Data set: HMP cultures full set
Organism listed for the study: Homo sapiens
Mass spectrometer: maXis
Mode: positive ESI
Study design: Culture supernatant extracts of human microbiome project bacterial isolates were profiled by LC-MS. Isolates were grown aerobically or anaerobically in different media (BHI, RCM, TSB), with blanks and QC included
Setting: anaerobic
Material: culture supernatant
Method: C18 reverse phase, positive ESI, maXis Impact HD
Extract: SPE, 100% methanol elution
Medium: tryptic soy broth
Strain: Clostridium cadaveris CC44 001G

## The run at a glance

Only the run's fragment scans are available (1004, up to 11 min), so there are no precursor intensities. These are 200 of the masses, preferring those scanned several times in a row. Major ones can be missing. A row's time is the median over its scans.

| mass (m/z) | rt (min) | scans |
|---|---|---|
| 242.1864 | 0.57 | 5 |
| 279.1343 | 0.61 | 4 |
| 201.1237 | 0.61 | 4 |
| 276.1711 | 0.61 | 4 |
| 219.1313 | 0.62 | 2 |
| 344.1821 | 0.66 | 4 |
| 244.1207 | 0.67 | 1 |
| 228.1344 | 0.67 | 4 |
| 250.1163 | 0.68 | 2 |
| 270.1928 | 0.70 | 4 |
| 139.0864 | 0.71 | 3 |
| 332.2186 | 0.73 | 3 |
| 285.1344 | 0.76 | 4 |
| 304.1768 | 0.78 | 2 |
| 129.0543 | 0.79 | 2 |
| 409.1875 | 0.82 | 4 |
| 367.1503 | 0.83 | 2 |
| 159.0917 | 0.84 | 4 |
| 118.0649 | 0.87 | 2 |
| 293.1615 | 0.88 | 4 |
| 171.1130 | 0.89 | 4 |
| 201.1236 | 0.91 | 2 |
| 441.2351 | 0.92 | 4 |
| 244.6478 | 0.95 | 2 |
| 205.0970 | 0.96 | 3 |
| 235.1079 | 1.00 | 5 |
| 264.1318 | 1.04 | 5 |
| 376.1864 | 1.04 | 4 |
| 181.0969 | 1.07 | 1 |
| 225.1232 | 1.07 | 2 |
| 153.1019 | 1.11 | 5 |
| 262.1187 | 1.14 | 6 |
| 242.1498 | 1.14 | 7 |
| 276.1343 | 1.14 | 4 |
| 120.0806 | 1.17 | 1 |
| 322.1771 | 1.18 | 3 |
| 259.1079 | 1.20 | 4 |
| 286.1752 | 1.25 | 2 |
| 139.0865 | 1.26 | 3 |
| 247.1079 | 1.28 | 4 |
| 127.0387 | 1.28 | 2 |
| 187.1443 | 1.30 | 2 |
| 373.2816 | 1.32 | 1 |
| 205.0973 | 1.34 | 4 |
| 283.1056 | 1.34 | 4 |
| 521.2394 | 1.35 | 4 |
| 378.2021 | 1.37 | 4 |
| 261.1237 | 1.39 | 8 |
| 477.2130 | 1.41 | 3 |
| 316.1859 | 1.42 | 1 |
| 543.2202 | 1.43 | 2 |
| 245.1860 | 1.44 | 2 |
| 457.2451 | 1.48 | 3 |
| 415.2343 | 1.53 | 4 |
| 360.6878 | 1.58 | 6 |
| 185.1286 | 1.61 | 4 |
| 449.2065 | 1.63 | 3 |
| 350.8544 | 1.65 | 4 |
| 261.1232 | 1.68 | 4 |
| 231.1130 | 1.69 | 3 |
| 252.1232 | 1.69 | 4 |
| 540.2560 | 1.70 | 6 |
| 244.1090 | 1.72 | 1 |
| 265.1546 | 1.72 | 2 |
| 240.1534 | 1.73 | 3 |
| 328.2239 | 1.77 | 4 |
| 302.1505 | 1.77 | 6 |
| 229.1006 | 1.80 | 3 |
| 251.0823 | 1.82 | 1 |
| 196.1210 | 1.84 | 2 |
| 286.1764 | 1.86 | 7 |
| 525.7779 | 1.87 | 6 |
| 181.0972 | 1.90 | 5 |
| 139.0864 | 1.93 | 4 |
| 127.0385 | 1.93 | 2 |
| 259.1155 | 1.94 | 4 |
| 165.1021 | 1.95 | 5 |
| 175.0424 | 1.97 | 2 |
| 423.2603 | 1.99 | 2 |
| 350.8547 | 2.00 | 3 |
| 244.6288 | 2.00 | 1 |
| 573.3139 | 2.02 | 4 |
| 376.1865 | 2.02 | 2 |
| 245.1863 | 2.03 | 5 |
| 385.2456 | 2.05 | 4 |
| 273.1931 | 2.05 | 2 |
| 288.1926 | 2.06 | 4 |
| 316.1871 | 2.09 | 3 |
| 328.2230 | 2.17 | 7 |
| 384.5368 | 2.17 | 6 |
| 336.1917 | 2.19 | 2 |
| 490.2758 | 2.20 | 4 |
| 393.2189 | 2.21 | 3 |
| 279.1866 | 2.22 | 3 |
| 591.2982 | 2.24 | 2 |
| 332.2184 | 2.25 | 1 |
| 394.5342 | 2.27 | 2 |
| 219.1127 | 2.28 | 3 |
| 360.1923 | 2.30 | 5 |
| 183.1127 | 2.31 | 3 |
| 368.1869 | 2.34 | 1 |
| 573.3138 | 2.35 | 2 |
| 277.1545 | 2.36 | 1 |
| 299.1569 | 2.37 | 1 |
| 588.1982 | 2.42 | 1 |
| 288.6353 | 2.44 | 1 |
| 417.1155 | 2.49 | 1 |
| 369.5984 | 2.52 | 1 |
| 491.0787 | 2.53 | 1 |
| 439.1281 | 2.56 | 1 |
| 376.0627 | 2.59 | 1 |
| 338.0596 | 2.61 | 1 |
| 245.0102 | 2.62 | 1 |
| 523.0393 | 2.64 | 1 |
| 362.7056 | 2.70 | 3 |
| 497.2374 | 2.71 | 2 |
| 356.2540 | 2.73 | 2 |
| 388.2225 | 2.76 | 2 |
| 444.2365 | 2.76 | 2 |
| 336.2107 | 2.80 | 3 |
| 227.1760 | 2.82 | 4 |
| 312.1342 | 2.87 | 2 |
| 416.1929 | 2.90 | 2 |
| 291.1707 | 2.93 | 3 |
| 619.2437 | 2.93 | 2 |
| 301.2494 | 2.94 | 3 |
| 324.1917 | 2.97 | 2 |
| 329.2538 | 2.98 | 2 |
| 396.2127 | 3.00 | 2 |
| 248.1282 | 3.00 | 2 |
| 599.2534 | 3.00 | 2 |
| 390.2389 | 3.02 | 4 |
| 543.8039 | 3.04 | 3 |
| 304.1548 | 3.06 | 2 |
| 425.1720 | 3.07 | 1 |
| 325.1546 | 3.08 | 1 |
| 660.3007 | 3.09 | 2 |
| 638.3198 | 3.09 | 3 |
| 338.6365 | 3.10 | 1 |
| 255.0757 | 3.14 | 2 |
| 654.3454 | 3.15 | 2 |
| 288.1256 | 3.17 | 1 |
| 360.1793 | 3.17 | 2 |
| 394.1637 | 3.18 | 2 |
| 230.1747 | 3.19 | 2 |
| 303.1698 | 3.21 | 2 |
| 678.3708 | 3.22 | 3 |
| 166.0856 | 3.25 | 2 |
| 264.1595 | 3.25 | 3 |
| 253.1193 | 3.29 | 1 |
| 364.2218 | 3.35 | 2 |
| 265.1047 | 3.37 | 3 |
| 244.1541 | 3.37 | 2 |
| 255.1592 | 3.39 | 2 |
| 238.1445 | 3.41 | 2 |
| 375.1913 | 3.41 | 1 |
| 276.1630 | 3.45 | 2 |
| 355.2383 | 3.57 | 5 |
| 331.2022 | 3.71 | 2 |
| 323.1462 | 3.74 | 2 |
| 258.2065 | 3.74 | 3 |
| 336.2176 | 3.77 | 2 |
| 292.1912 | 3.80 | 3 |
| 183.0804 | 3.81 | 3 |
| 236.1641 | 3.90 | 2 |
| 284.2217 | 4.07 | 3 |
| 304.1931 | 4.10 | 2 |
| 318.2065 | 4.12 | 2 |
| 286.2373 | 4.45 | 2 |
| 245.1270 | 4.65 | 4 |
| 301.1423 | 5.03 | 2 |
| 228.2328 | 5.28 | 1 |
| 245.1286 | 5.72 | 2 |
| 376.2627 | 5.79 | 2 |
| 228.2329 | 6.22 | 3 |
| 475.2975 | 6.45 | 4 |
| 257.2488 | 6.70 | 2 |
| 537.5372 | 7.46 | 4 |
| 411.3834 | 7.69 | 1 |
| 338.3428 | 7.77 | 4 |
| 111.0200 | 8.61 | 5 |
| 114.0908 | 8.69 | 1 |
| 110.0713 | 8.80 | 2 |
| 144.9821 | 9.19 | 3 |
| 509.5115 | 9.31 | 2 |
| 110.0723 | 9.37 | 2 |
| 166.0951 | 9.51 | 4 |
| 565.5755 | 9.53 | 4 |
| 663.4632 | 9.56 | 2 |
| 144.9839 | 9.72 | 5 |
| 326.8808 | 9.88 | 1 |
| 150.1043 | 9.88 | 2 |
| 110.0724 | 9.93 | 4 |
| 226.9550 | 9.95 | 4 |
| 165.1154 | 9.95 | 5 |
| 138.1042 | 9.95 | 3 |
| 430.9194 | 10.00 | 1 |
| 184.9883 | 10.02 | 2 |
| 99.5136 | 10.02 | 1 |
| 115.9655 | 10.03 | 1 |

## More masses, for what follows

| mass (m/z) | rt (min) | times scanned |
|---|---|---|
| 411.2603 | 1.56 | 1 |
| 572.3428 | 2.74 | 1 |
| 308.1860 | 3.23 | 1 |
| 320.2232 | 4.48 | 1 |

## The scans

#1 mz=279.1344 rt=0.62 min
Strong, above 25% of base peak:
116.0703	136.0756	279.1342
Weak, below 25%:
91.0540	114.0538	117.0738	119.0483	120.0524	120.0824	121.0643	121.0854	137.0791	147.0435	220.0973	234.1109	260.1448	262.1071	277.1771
Neutral formula C14H18N2O4 ([M+H]+); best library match tyrosyl-proline, SMILES Oc1ccc(CC(N)C(=O)N2CCCC2C(=O)O)cc1.
Assigned peaks: 91.0540 = C7H7+ benzyl/tropylium; 114.0538 = C5H8NO2+ (piece *N1CCCC1C(=O)O); 116.0703 = C5H10NO2+ (piece *N1CCCC1C(=O)O); 119.0483 = C8H7O+; 121.0643 = C8H9O+; 136.0756 = C8H10NO+ tyrosine immonium; 147.0435 = C9H7O2+; 234.1109 = C13H16NO3+; 262.1071 = C14H16NO4+; 279.1342 = precursor

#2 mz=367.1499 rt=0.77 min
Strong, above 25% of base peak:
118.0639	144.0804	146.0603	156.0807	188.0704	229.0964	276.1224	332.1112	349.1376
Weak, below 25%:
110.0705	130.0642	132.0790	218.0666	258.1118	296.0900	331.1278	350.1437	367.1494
[M+H]+ of C17H22N2O7; probably 1-beta-D-Glucopyranosyl-L-tryptophan, NC(Cc1cn(C2OC(CO)C(O)C(O)C2O)c2ccccc12)C(=O)O or a near isomer. (p = 0.83).
Assigned peaks: 118.0639 = C8H8N+; 130.0642 = C9H8N+; 144.0804 = C10H10N+; 146.0603 = C9H8NO+; 156.0807 = C11H10N+; 188.0704 = C11H10NO2+; 218.0666 = C8H12NO6+; 229.0964 = C13H13N2O2+; 258.1118 = C15H16NO3+; 276.1224 = C15H18NO4+; 296.0900 = C17H14NO4+; 331.1278 = C17H19N2O5+; 332.1112 = C17H18NO6+; 349.1376 = C17H21N2O6+; 367.1494 = precursor

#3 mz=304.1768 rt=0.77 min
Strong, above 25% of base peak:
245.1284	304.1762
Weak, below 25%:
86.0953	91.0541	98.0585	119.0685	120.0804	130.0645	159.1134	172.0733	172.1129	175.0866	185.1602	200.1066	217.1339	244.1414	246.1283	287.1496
[M+H]+ of C15H21N5O2; probably N=C(N)NCCCC1NC(=O)C(Cc2ccccc2)NC1=O or a near isomer. (p = 0.74).
Assigned peaks: 86.0953 = C5H12N+; 91.0541 = C7H7+; 120.0804 = C8H10N+; 159.1134 = C7H15N2O2+; 172.1129 = C12H14N+; 175.0866 = C10H11N2O+; 200.1066 = C13H14NO+; 217.1339 = C13H17N2O+; 245.1284 = C14H17N2O2+; 287.1496 = C15H19N4O2+; 304.1762 = precursor

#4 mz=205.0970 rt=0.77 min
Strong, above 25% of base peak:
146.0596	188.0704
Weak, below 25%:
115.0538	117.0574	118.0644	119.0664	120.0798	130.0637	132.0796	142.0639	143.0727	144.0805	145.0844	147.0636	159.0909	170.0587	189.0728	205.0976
Tryptophan, C11H12N2O2, [M+H]+, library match (level 2). SMILES NC(Cc1c[nH]c2ccccc12)C(=O)O The spectrum does not separate it from O=C(O)CNCc1c[nH]c2ccccc12.
Assigned peaks: 115.0538 = C9H7+; 118.0644 = C8H8N+; 130.0637 = C9H8N+; 132.0796 = C9H10N+; 142.0639 = C10H8N+; 143.0727 = C10H9N+•; 144.0805 = C10H10N+; 146.0596 = C9H8NO+; 159.0909 = C10H11N2+; 170.0587 = C11H8NO+; 188.0704 = C11H10NO2+; 205.0976 = precursor

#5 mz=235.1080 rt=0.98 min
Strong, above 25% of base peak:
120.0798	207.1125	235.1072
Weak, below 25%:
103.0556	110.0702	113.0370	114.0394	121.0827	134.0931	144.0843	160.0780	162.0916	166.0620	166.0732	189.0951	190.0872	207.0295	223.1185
[M+H]+ of C12H14N2O3; a weak lead is CYCLO(-PHE-SER), O=C1NC(Cc2ccccc2)C(=O)NC1CO or something close to it. (p = 0.70).
Assigned peaks: 120.0798 = C8H10N+; 162.0916 = C10H12NO+; 190.0872 = C11H12NO2+; 207.1125 = C11H15N2O2+; 235.1072 = precursor

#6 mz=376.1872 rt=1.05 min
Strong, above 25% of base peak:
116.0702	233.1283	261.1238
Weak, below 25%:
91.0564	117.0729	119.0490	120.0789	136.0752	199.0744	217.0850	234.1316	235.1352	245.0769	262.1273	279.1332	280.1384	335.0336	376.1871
[M+H]+ of C19H25N3O5; probably Pro-Tyr-Pro, O=C(NC(Cc1ccc(O)cc1)C(=O)N1CCCC1C(=O)O)C1CCCN1 or a near isomer. (p = 0.74).
Assigned peaks: 116.0702 = C5H10NO2+; 136.0752 = C8H10NO+; 233.1283 = C13H17N2O2+; 261.1238 = C14H17N2O3+; 279.1332 = C14H19N2O4+; 376.1871 = precursor

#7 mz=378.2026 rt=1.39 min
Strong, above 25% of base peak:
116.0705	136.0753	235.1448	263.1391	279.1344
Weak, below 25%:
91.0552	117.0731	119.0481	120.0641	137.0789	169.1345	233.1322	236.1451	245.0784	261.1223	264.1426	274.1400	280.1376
[M+H]+ of C19H27N3O5; a weak lead is Tyr-Val-Pro, CC(C)C(NC(=O)C(N)Cc1ccc(O)cc1)C(=O)N1CCCC1C(=O)O or something close to it. (p = 0.70). Likely class: Carboxylic acids and derivatives.
Assigned peaks: 116.0705 = C5H10NO2+; 119.0481 = C8H7O+; 136.0753 = C8H10NO+; 235.1448 = C13H19N2O2+; 261.1223 = C14H17N2O3+; 263.1391 = C14H19N2O3+; 279.1344 = C14H19N2O4+

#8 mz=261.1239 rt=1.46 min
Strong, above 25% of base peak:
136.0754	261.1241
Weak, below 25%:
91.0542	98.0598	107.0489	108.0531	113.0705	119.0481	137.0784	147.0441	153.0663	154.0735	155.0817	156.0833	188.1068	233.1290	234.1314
C14H16N2O3, seen as [M+H]+. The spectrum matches cyclo(tyrosyl-prolyl), O=C1C(Cc2ccc(O)cc2)N=C(O)C2CCCN12 (MSI level 2). Regioisomers cannot be ruled out by MS2.
Assigned peaks: 91.0542 = C7H7+ benzyl/tropylium; 98.0598 = C5H8NO+; 107.0489 = C7H7O+ hydroxybenzyl; 113.0705 = C5H9N2O+; 119.0481 = C8H7O+; 136.0754 = C8H10NO+ tyrosine immonium; 147.0441 = C9H7O2+; 153.0663 = C7H9N2O2+ (piece *C1N=C(O)C2CCCN2C1=O); 154.0735 = C7H10N2O2+•; 155.0817 = C7H11N2O2+ (piece *C1N=C(O)C2CCCN2C1=O); 188.1068 = C12H14NO+; 233.1290 = C13H17N2O2+; 261.1241 = precursor

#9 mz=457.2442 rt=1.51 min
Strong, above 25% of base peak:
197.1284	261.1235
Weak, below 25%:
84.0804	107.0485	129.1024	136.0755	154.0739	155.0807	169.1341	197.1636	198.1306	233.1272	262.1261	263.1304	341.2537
[M+H]+ of C24H32N4O5; a weak lead is Mabetailiamide, CC(C)C1NC(=O)C2CCCN2C(=O)C(Cc2ccc(O)cc2)NC(=O)C2CCCN2C1=O or something close to it. (p = 0.60).
Assigned peaks: 136.0755 = C8H10NO+; 155.0807 = C7H11N2O2+; 197.1284 = C10H17N2O2+; 261.1235 = C14H17N2O3+

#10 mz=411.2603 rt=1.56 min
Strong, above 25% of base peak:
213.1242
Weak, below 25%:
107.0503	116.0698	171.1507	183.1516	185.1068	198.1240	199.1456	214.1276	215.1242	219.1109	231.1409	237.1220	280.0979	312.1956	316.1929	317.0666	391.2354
[M+H]+ of C20H34N4O5; probably CC(C)C(N)C(=O)NC(C(=O)N1CCCC1C(=O)N1CCCC1C(=O)O)C(C)C or a near isomer. (p = 0.75). Likely class: Polypeptides.
Assigned peaks: 116.0698 = C5H10NO2+; 213.1242 = C10H17N2O3+; 219.1109 = C12H15N2O2+

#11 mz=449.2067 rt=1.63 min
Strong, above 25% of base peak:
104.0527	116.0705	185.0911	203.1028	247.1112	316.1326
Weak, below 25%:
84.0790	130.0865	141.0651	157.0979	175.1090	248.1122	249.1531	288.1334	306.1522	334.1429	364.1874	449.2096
[M+H]+ of C18H32N4O7S; probably CSCCC(NC(=O)C(NC(=O)C(N)C(C)O)C(C)O)C(=O)N1CCCC1C(=O)O or a near isomer. (p = 0.77).
Assigned peaks: 104.0527 = C4H10NS+; 116.0705 = C5H10NO2+; 130.0865 = C6H12NO2+; 141.0651 = C6H9N2O2+; 157.0979 = C7H13N2O2+; 175.1090 = C10H13N3+•; 185.0911 = C8H13N2O3+; 203.1028 = C8H15N2O4+; 247.1112 = C10H19N2O3S+; 249.1531 = C12H25O3S+; 288.1334 = C15H18N3O3+; 316.1326 = C13H22N3O4S+; 334.1429 = C13H24N3O5S+; 449.2096 = precursor

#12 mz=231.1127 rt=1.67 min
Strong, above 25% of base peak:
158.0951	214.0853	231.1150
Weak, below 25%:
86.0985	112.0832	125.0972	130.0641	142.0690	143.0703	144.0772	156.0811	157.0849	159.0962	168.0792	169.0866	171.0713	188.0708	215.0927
Likely Tetrahydroharman-3-carboxylic acid, CC1NC(C(=O)O)Cc2c1[nH]c1ccccc21 (C13H14N2O2, [M+H]+). (p = 0.82).
Assigned peaks: 130.0641 = C9H8N+ indolylmethyl (quinolinium); 156.0811 = C11H10N+; 158.0951 = C11H12N+; 168.0792 = C12H10N+; 188.0708 = C11H10NO2+; 214.0853 = C13H12NO2+; 215.0927 = C13H13NO2+•; 231.1150 = precursor
Candidates for C13H14N2O2 [M+H]+, with the chance of each: Tetrahydroharman-3-carboxylic acid, CC1NC(C(=O)O)Cc2c1[nH]c1ccccc21: 0.82; something else: 0.18

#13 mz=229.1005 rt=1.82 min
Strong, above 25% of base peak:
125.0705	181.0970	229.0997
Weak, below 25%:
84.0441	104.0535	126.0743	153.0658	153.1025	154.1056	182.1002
[M+H]+ of C10H16N2O2S; a weak lead is cyclo(methionylpropyl), CSCCC1NC(=O)C2CCCN2C1=O or something close to it. (p = 0.60).
Assigned peaks: 125.0705 = C6H9N2O+; 153.1025 = C8H13N2O+; 181.0970 = C9H13N2O2+; 229.0997 = precursor

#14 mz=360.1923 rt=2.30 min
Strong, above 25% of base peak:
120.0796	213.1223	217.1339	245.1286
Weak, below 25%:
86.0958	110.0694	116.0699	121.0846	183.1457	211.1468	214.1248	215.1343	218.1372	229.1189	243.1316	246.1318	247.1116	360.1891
[M+H]+ of C19H25N3O4; probably Phe-Pro-Pro, NC(Cc1ccccc1)C(=O)N1CCCC1C(=O)N1CCCC1C(=O)O or a near isomer. (p = 0.73). Likely class: Polypeptides.
Assigned peaks: 86.0958 = C5H12N+; 116.0699 = C5H10NO2+; 120.0796 = C8H10N+; 213.1223 = C10H17N2O3+; 217.1339 = C13H17N2O+; 229.1189 = C10H17N2O4+; 243.1316 = C11H19N2O4+; 245.1286 = C14H17N2O2+; 247.1116 = C18H15O+; 360.1891 = precursor

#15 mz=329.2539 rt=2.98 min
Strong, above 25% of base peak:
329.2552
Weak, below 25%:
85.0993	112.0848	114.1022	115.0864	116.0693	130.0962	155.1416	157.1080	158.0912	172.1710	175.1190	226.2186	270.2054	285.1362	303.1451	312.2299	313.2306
Formula C16H32N4O3, ion [M+H]+. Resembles C10:0 N-Acyl Arginine (CCCCCCCCCC(=O)NC(CCCN=C(N)N)C(=O)O) but not peak for peak; possibly an isomer.
Assigned peaks: 114.1022 = C5H12N3+; 115.0864 = C5H11N2O+; 130.0962 = C5H12N3O+; 157.1080 = C6H13N4O+; 158.0912 = C6H12N3O2+; 175.1190 = C6H15N4O2+; 270.2054 = C15H28NO3+; 312.2299 = C16H30N3O3+; 329.2552 = precursor

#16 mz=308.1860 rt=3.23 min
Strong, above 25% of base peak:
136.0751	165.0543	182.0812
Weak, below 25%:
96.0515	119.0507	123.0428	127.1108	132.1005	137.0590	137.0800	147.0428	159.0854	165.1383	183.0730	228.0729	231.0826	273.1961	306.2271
C17H25NO4, [M+H]+: Tyr-C8:0 or an isomer (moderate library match). CCCCCCCC(=O)NC(Cc1ccc(O)cc1)C(=O)O.
Assigned peaks: 123.0428 = C7H7O2+; 127.1108 = C8H15O+; 136.0751 = C8H10NO+; 147.0428 = C9H7O2+; 165.0543 = C9H9O3+; 182.0812 = C9H12NO3+

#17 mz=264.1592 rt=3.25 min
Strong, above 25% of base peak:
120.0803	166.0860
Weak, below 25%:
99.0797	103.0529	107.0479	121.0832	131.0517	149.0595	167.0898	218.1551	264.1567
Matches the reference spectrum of Phe-C6:0. Formula C15H21NO3, ion [M+H]+, structure CCCCCC(=O)NC(Cc1ccccc1)C(=O)O. Isomers are not excluded.
Assigned peaks: 99.0797 = C6H11O+ (piece *C(=O)CCCCC); 103.0529 = C8H7+; 120.0803 = C8H10N+ phenylalanine immonium; 149.0595 = C9H9O2+ (piece *C(Cc1ccccc1)C(=O)O); 166.0860 = C9H12NO2+ (piece *NC(Cc1ccccc1)C(=O)O); 218.1551 = C14H20NO+; 264.1567 = precursor

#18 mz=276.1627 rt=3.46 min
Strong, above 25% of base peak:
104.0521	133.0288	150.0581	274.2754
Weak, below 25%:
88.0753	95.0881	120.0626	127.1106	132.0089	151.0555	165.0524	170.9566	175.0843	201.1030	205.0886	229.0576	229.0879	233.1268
Likely Met-C8:0, CCCCCCCC(=O)NC(CCSC)C(=O)O (C13H25NO3S, [M+H]+).

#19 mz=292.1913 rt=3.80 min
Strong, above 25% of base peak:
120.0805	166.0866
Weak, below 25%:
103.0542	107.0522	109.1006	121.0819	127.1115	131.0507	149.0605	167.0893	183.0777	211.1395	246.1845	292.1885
Phe-C8:0, C17H25NO3, [M+H]+, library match (level 2). SMILES CCCCCCCC(=O)NC(Cc1ccccc1)C(=O)O.
Assigned peaks: 103.0542 = C8H7+; 109.1006 = C8H13+; 120.0805 = C8H10N+ phenylalanine immonium; 127.1115 = C8H15O+ (piece *C(=O)CCCCCCC); 149.0605 = C9H9O2+ (piece *C(Cc1ccccc1)C(=O)O); 166.0866 = C9H12NO2+ (piece *NC(Cc1ccccc1)C(=O)O); 246.1845 = C16H24NO+; 292.1885 = precursor

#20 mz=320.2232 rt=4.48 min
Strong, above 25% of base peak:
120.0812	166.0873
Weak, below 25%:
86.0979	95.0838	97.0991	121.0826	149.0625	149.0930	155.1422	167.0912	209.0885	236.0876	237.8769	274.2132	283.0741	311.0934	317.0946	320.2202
Neutral formula C19H29NO3 ([M+H]+); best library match Phe-C10:0, SMILES CCCCCCCCCC(=O)NC(Cc1ccccc1)C(=O)O.
Assigned peaks: 120.0812 = C8H10N+ phenylalanine immonium; 155.1422 = C10H19O+ (piece *C(=O)CCCCCCCCC); 320.2202 = precursor

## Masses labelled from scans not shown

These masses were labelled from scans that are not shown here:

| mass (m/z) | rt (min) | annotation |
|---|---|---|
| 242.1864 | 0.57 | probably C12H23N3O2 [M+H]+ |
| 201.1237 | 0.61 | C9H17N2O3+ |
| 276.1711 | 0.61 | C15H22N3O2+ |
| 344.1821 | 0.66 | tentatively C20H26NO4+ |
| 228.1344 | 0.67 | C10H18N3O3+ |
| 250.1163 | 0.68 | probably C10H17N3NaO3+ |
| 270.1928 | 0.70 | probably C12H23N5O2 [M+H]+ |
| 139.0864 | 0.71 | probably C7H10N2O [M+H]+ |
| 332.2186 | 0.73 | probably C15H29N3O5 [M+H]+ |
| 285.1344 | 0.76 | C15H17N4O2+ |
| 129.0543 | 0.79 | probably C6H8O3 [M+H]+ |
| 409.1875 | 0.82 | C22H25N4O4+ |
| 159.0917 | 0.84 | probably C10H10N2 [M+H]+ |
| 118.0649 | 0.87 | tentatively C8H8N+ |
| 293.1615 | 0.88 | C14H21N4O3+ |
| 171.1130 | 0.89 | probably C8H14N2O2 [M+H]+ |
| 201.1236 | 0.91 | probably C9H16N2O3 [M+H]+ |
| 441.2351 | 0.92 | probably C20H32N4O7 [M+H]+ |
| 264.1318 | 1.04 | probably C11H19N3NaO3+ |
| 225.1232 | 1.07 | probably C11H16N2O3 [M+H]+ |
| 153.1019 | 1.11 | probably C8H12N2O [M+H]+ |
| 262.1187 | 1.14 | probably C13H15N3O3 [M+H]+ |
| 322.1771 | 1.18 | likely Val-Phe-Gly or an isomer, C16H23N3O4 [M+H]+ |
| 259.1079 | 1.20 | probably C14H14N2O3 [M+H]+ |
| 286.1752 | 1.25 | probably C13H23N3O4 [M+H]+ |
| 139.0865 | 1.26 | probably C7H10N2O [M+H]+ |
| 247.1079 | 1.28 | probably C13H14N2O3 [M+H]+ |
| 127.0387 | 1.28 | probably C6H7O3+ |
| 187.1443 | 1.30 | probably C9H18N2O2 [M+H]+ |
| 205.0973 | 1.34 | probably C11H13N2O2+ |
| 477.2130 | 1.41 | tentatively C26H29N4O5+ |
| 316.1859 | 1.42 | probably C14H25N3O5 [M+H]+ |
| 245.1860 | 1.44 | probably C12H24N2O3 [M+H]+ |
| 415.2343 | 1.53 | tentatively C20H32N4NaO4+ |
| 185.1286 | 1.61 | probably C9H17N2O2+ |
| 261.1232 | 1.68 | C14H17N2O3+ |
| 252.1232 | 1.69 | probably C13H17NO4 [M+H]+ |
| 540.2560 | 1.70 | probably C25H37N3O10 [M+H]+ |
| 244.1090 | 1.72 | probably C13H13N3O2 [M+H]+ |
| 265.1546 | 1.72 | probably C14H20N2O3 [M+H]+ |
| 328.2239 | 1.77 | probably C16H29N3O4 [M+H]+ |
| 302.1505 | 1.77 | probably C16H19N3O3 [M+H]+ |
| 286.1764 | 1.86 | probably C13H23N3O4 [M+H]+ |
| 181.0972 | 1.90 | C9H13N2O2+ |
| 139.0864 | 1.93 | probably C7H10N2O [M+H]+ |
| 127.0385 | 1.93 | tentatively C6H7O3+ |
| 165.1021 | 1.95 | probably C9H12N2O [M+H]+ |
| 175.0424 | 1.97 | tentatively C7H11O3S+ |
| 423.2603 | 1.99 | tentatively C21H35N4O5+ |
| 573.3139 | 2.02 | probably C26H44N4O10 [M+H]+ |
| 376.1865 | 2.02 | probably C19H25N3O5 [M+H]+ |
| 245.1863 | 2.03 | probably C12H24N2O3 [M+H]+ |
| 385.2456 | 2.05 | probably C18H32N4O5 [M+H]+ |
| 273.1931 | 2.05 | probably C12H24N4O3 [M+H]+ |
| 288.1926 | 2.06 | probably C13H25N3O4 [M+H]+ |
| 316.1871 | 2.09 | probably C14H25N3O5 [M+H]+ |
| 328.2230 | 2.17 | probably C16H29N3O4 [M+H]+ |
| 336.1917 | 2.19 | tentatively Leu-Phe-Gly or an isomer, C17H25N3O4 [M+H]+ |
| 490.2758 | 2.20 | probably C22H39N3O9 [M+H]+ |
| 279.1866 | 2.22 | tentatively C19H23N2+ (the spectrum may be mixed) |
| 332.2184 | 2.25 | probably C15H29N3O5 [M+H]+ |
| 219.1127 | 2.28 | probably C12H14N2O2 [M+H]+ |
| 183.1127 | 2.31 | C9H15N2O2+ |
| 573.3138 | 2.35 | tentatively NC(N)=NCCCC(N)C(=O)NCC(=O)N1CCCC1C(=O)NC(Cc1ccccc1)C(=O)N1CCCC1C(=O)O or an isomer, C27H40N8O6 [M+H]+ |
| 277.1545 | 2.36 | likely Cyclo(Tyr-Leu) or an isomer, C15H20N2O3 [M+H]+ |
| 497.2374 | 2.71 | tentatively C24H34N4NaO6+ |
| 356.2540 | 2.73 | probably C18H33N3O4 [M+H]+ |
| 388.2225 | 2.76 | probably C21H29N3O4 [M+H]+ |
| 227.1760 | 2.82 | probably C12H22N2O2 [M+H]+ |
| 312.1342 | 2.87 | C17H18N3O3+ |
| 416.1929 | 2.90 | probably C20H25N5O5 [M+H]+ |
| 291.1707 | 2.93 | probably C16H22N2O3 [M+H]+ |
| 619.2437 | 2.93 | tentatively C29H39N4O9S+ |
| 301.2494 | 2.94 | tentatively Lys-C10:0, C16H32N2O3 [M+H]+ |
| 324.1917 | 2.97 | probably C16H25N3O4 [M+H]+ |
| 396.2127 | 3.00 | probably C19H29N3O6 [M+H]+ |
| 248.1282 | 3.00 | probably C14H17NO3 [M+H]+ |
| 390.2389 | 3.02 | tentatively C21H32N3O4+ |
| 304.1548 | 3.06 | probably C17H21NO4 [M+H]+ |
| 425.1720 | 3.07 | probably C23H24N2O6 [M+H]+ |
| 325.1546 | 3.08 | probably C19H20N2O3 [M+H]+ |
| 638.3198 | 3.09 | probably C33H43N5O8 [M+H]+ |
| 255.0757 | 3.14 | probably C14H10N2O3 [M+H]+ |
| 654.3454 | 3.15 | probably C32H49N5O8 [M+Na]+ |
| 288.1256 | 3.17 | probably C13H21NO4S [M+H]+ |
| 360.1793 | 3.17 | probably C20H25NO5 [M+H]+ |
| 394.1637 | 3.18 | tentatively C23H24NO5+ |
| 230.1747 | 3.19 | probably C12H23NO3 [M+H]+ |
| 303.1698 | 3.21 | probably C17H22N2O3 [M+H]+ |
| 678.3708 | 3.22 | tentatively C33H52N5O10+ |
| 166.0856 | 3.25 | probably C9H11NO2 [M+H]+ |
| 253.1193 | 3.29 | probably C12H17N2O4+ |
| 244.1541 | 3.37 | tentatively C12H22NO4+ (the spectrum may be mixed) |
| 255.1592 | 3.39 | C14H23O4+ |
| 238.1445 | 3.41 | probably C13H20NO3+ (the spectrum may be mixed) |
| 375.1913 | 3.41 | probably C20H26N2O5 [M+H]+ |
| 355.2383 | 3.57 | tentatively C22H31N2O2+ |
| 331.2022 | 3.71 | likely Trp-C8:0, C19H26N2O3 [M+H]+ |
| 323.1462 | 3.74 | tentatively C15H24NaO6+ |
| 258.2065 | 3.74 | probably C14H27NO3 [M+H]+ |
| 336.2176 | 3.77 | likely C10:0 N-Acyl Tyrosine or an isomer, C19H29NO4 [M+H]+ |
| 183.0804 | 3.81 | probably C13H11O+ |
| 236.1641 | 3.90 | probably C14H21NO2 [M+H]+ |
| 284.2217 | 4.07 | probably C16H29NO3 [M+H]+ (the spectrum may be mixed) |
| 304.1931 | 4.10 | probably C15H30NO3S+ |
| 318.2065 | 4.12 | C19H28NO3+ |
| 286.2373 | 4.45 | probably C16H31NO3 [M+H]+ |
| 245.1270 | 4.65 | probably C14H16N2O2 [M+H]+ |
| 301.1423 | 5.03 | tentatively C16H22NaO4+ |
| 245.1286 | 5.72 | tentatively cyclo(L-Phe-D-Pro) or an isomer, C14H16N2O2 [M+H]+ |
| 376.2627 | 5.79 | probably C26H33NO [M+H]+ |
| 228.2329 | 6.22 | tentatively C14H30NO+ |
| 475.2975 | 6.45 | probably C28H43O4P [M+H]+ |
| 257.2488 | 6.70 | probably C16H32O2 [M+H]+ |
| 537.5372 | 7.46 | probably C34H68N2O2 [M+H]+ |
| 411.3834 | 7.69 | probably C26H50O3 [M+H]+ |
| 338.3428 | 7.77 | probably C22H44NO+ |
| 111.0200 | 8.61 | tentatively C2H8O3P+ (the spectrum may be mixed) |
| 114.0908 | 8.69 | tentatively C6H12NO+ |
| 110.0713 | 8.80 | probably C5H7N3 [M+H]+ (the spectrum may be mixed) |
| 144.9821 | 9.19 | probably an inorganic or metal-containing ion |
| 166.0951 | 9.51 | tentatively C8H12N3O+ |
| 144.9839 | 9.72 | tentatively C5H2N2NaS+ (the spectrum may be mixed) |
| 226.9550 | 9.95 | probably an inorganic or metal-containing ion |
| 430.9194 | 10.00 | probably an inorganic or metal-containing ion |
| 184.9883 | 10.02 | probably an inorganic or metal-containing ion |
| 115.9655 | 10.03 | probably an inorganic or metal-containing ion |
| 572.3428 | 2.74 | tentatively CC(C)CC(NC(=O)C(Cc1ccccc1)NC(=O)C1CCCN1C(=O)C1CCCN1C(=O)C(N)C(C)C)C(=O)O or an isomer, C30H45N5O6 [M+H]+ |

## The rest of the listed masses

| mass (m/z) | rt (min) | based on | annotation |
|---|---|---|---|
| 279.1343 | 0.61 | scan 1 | putatively tyrosyl-proline, C14H18N2O4 [M+H]+ |
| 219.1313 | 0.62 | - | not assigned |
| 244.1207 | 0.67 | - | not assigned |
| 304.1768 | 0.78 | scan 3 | likely N=C(N)NCCCC1NC(=O)C(Cc2ccccc2)NC1=O or an isomer, C15H21N5O2 [M+H]+ |
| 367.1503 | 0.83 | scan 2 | likely 1-beta-D-Glucopyranosyl-L-tryptophan or an isomer, C17H22N2O7 [M+H]+ |
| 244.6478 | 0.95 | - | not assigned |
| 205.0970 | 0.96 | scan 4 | putatively Tryptophan or an isomer, C11H12N2O2 [M+H]+ |
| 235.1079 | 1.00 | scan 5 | tentatively CYCLO(-PHE-SER) or an isomer, C12H14N2O3 [M+H]+ |
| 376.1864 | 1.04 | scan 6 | likely Pro-Tyr-Pro or an isomer, C19H25N3O5 [M+H]+ |
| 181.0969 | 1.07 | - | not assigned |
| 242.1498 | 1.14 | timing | probably [M+NH4]+ of the molecule that gives 225.1232 (C11H16N2O3) |
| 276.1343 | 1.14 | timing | probably [M+NH4]+ of the molecule that gives 259.1079 (C14H14N2O3) |
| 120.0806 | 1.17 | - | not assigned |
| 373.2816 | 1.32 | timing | probably [2M+H]+ of the molecule that gives 187.1443 (C9H18N2O2) |
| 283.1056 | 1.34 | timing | probably [M+Na]+ of the molecule that gives 261.1237 (putatively cyclo(tyrosyl-prolyl)) |
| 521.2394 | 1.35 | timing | probably [2M+H]+ of the molecule that gives 261.1237 (putatively cyclo(tyrosyl-prolyl)) |
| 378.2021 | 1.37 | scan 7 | tentatively Tyr-Val-Pro or an isomer, C19H27N3O5 [M+H]+ |
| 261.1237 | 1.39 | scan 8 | putatively cyclo(tyrosyl-prolyl), C14H16N2O3 [M+H]+ |
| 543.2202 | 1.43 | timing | probably [2M+Na]+ of the molecule that gives 261.1237 (putatively cyclo(tyrosyl-prolyl)) |
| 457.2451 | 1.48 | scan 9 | tentatively Mabetailiamide or an isomer, C24H32N4O5 [M+H]+ |
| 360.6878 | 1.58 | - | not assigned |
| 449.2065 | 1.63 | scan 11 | likely CSCCC(NC(=O)C(NC(=O)C(N)C(C)O)C(C)O)C(=O)N1CCCC1C(=O)O or an isomer, C18H32N4O7S [M+H]+ |
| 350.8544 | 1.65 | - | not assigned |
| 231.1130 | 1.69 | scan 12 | likely Tetrahydroharman-3-carboxylic acid, C13H14N2O2 [M+H]+ |
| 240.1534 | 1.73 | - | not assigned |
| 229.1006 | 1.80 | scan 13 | tentatively cyclo(methionylpropyl) or an isomer, C10H16N2O2S [M+H]+ |
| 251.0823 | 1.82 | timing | probably [M+Na]+ of the molecule that gives 229.1006 (tentatively cyclo(methionylpropyl) or an isomer) |
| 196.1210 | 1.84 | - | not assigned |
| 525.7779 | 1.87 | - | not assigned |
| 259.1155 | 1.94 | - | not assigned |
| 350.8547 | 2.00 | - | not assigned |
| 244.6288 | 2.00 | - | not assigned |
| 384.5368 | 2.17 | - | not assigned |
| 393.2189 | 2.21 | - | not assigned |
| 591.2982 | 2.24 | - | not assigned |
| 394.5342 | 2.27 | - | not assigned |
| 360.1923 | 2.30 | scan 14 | likely Phe-Pro-Pro or an isomer, C19H25N3O4 [M+H]+ |
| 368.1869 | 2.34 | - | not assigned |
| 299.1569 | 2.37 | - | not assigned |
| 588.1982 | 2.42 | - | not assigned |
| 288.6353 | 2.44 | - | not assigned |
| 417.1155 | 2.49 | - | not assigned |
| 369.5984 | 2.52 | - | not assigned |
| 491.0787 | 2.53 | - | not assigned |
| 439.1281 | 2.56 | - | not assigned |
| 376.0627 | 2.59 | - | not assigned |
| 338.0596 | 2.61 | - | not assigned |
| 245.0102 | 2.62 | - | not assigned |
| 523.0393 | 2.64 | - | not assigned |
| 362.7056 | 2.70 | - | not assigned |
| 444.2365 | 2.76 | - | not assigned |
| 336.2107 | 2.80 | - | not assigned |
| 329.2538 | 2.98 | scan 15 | tentatively C10:0 N-Acyl Arginine or an isomer, C16H32N4O3 [M+H]+ |
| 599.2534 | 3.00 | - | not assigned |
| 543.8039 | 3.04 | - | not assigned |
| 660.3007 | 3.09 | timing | probably [M+Na]+ of the molecule that gives 638.3198 (C33H43N5O8) |
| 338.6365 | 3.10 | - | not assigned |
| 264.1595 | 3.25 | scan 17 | putatively Phe-C6:0, C15H21NO3 [M+H]+ |
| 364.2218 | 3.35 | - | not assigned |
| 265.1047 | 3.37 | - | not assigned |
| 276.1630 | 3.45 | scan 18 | likely Met-C8:0, C13H25NO3S [M+H]+ |
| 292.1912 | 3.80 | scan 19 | putatively Phe-C8:0, C17H25NO3 [M+H]+ |
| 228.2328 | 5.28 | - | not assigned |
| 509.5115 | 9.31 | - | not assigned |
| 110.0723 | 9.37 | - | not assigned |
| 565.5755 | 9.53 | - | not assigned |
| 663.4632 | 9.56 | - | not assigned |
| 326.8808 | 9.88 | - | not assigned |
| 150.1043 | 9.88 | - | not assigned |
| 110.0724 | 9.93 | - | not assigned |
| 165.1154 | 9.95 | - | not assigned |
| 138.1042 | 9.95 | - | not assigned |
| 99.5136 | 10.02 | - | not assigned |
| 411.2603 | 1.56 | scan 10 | likely CC(C)C(N)C(=O)NC(C(=O)N1CCCC1C(=O)N1CCCC1C(=O)O)C(C)C or an isomer, C20H34N4O5 [M+H]+ |
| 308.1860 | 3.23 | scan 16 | tentatively Tyr-C8:0 or an isomer, C17H25NO4 [M+H]+ |
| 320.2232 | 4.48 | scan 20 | putatively Phe-C10:0, C19H29NO3 [M+H]+ |

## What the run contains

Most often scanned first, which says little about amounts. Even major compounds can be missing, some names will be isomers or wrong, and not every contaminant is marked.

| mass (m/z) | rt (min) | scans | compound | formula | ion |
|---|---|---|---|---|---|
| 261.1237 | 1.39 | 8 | putatively cyclo(tyrosyl-prolyl) | C14H16N2O3 | [M+H]+ |
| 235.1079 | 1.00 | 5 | tentatively CYCLO(-PHE-SER) or an isomer | C12H14N2O3 | [M+H]+ |
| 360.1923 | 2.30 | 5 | likely Phe-Pro-Pro or an isomer | C19H25N3O4 | [M+H]+ |
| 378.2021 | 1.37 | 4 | tentatively Tyr-Val-Pro or an isomer | C19H27N3O5 | [M+H]+ |
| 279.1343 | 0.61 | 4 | putatively tyrosyl-proline | C14H18N2O4 | [M+H]+ |
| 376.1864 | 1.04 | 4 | likely Pro-Tyr-Pro or an isomer | C19H25N3O5 | [M+H]+ |
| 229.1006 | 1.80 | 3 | tentatively cyclo(methionylpropyl) or an isomer | C10H16N2O2S | [M+H]+ |
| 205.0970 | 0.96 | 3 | putatively Tryptophan or an isomer | C11H12N2O2 | [M+H]+ |
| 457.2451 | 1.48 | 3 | tentatively Mabetailiamide or an isomer | C24H32N4O5 | [M+H]+ |
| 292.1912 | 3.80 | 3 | putatively Phe-C8:0 | C17H25NO3 | [M+H]+ |
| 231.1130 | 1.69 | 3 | likely Tetrahydroharman-3-carboxylic acid | C13H14N2O2 | [M+H]+ |
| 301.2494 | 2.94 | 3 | tentatively Lys-C10:0 | C16H32N2O3 | [M+H]+ |
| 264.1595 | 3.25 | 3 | putatively Phe-C6:0 | C15H21NO3 | [M+H]+ |
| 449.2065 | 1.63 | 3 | likely CSCCC(NC(=O)C(NC(=O)C(N)C(C)O)C(C)O)C(=O)N1CCCC1C(=O)O or an isomer | C18H32N4O7S | [M+H]+ |
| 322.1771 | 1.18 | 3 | likely Val-Phe-Gly or an isomer | C16H23N3O4 | [M+H]+ |
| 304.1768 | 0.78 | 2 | likely N=C(N)NCCCC1NC(=O)C(Cc2ccccc2)NC1=O or an isomer | C15H21N5O2 | [M+H]+ |
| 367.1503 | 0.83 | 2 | likely 1-beta-D-Glucopyranosyl-L-tryptophan or an isomer | C17H22N2O7 | [M+H]+ |
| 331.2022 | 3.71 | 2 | likely Trp-C8:0 | C19H26N2O3 | [M+H]+ |
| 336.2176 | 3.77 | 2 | likely C10:0 N-Acyl Tyrosine or an isomer | C19H29NO4 | [M+H]+ |
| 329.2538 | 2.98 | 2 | tentatively C10:0 N-Acyl Arginine or an isomer | C16H32N4O3 | [M+H]+ |
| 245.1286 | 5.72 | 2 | tentatively cyclo(L-Phe-D-Pro) or an isomer | C14H16N2O2 | [M+H]+ |
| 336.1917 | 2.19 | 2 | tentatively Leu-Phe-Gly or an isomer | C17H25N3O4 | [M+H]+ |
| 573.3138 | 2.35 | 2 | tentatively NC(N)=NCCCC(N)C(=O)NCC(=O)N1CCCC1C(=O)NC(Cc1ccccc1)C(=O)N1CCCC1C(=O)O or an isomer | C27H40N8O6 | [M+H]+ |
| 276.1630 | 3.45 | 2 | likely Met-C8:0 | C13H25NO3S | [M+H]+ |
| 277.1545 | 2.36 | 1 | likely Cyclo(Tyr-Leu) or an isomer | C15H20N2O3 | [M+H]+ |
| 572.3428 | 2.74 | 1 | tentatively CC(C)CC(NC(=O)C(Cc1ccccc1)NC(=O)C1CCCN1C(=O)C1CCCN1C(=O)C(N)C(C)C)C(=O)O or an isomer | C30H45N5O6 | [M+H]+ |
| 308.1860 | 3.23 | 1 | tentatively Tyr-C8:0 or an isomer | C17H25NO4 | [M+H]+ |
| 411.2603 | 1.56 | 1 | likely CC(C)C(N)C(=O)NC(C(=O)N1CCCC1C(=O)N1CCCC1C(=O)O)C(C)C or an isomer | C20H34N4O5 | [M+H]+ |
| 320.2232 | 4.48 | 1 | putatively Phe-C10:0 | C19H29NO3 | [M+H]+ |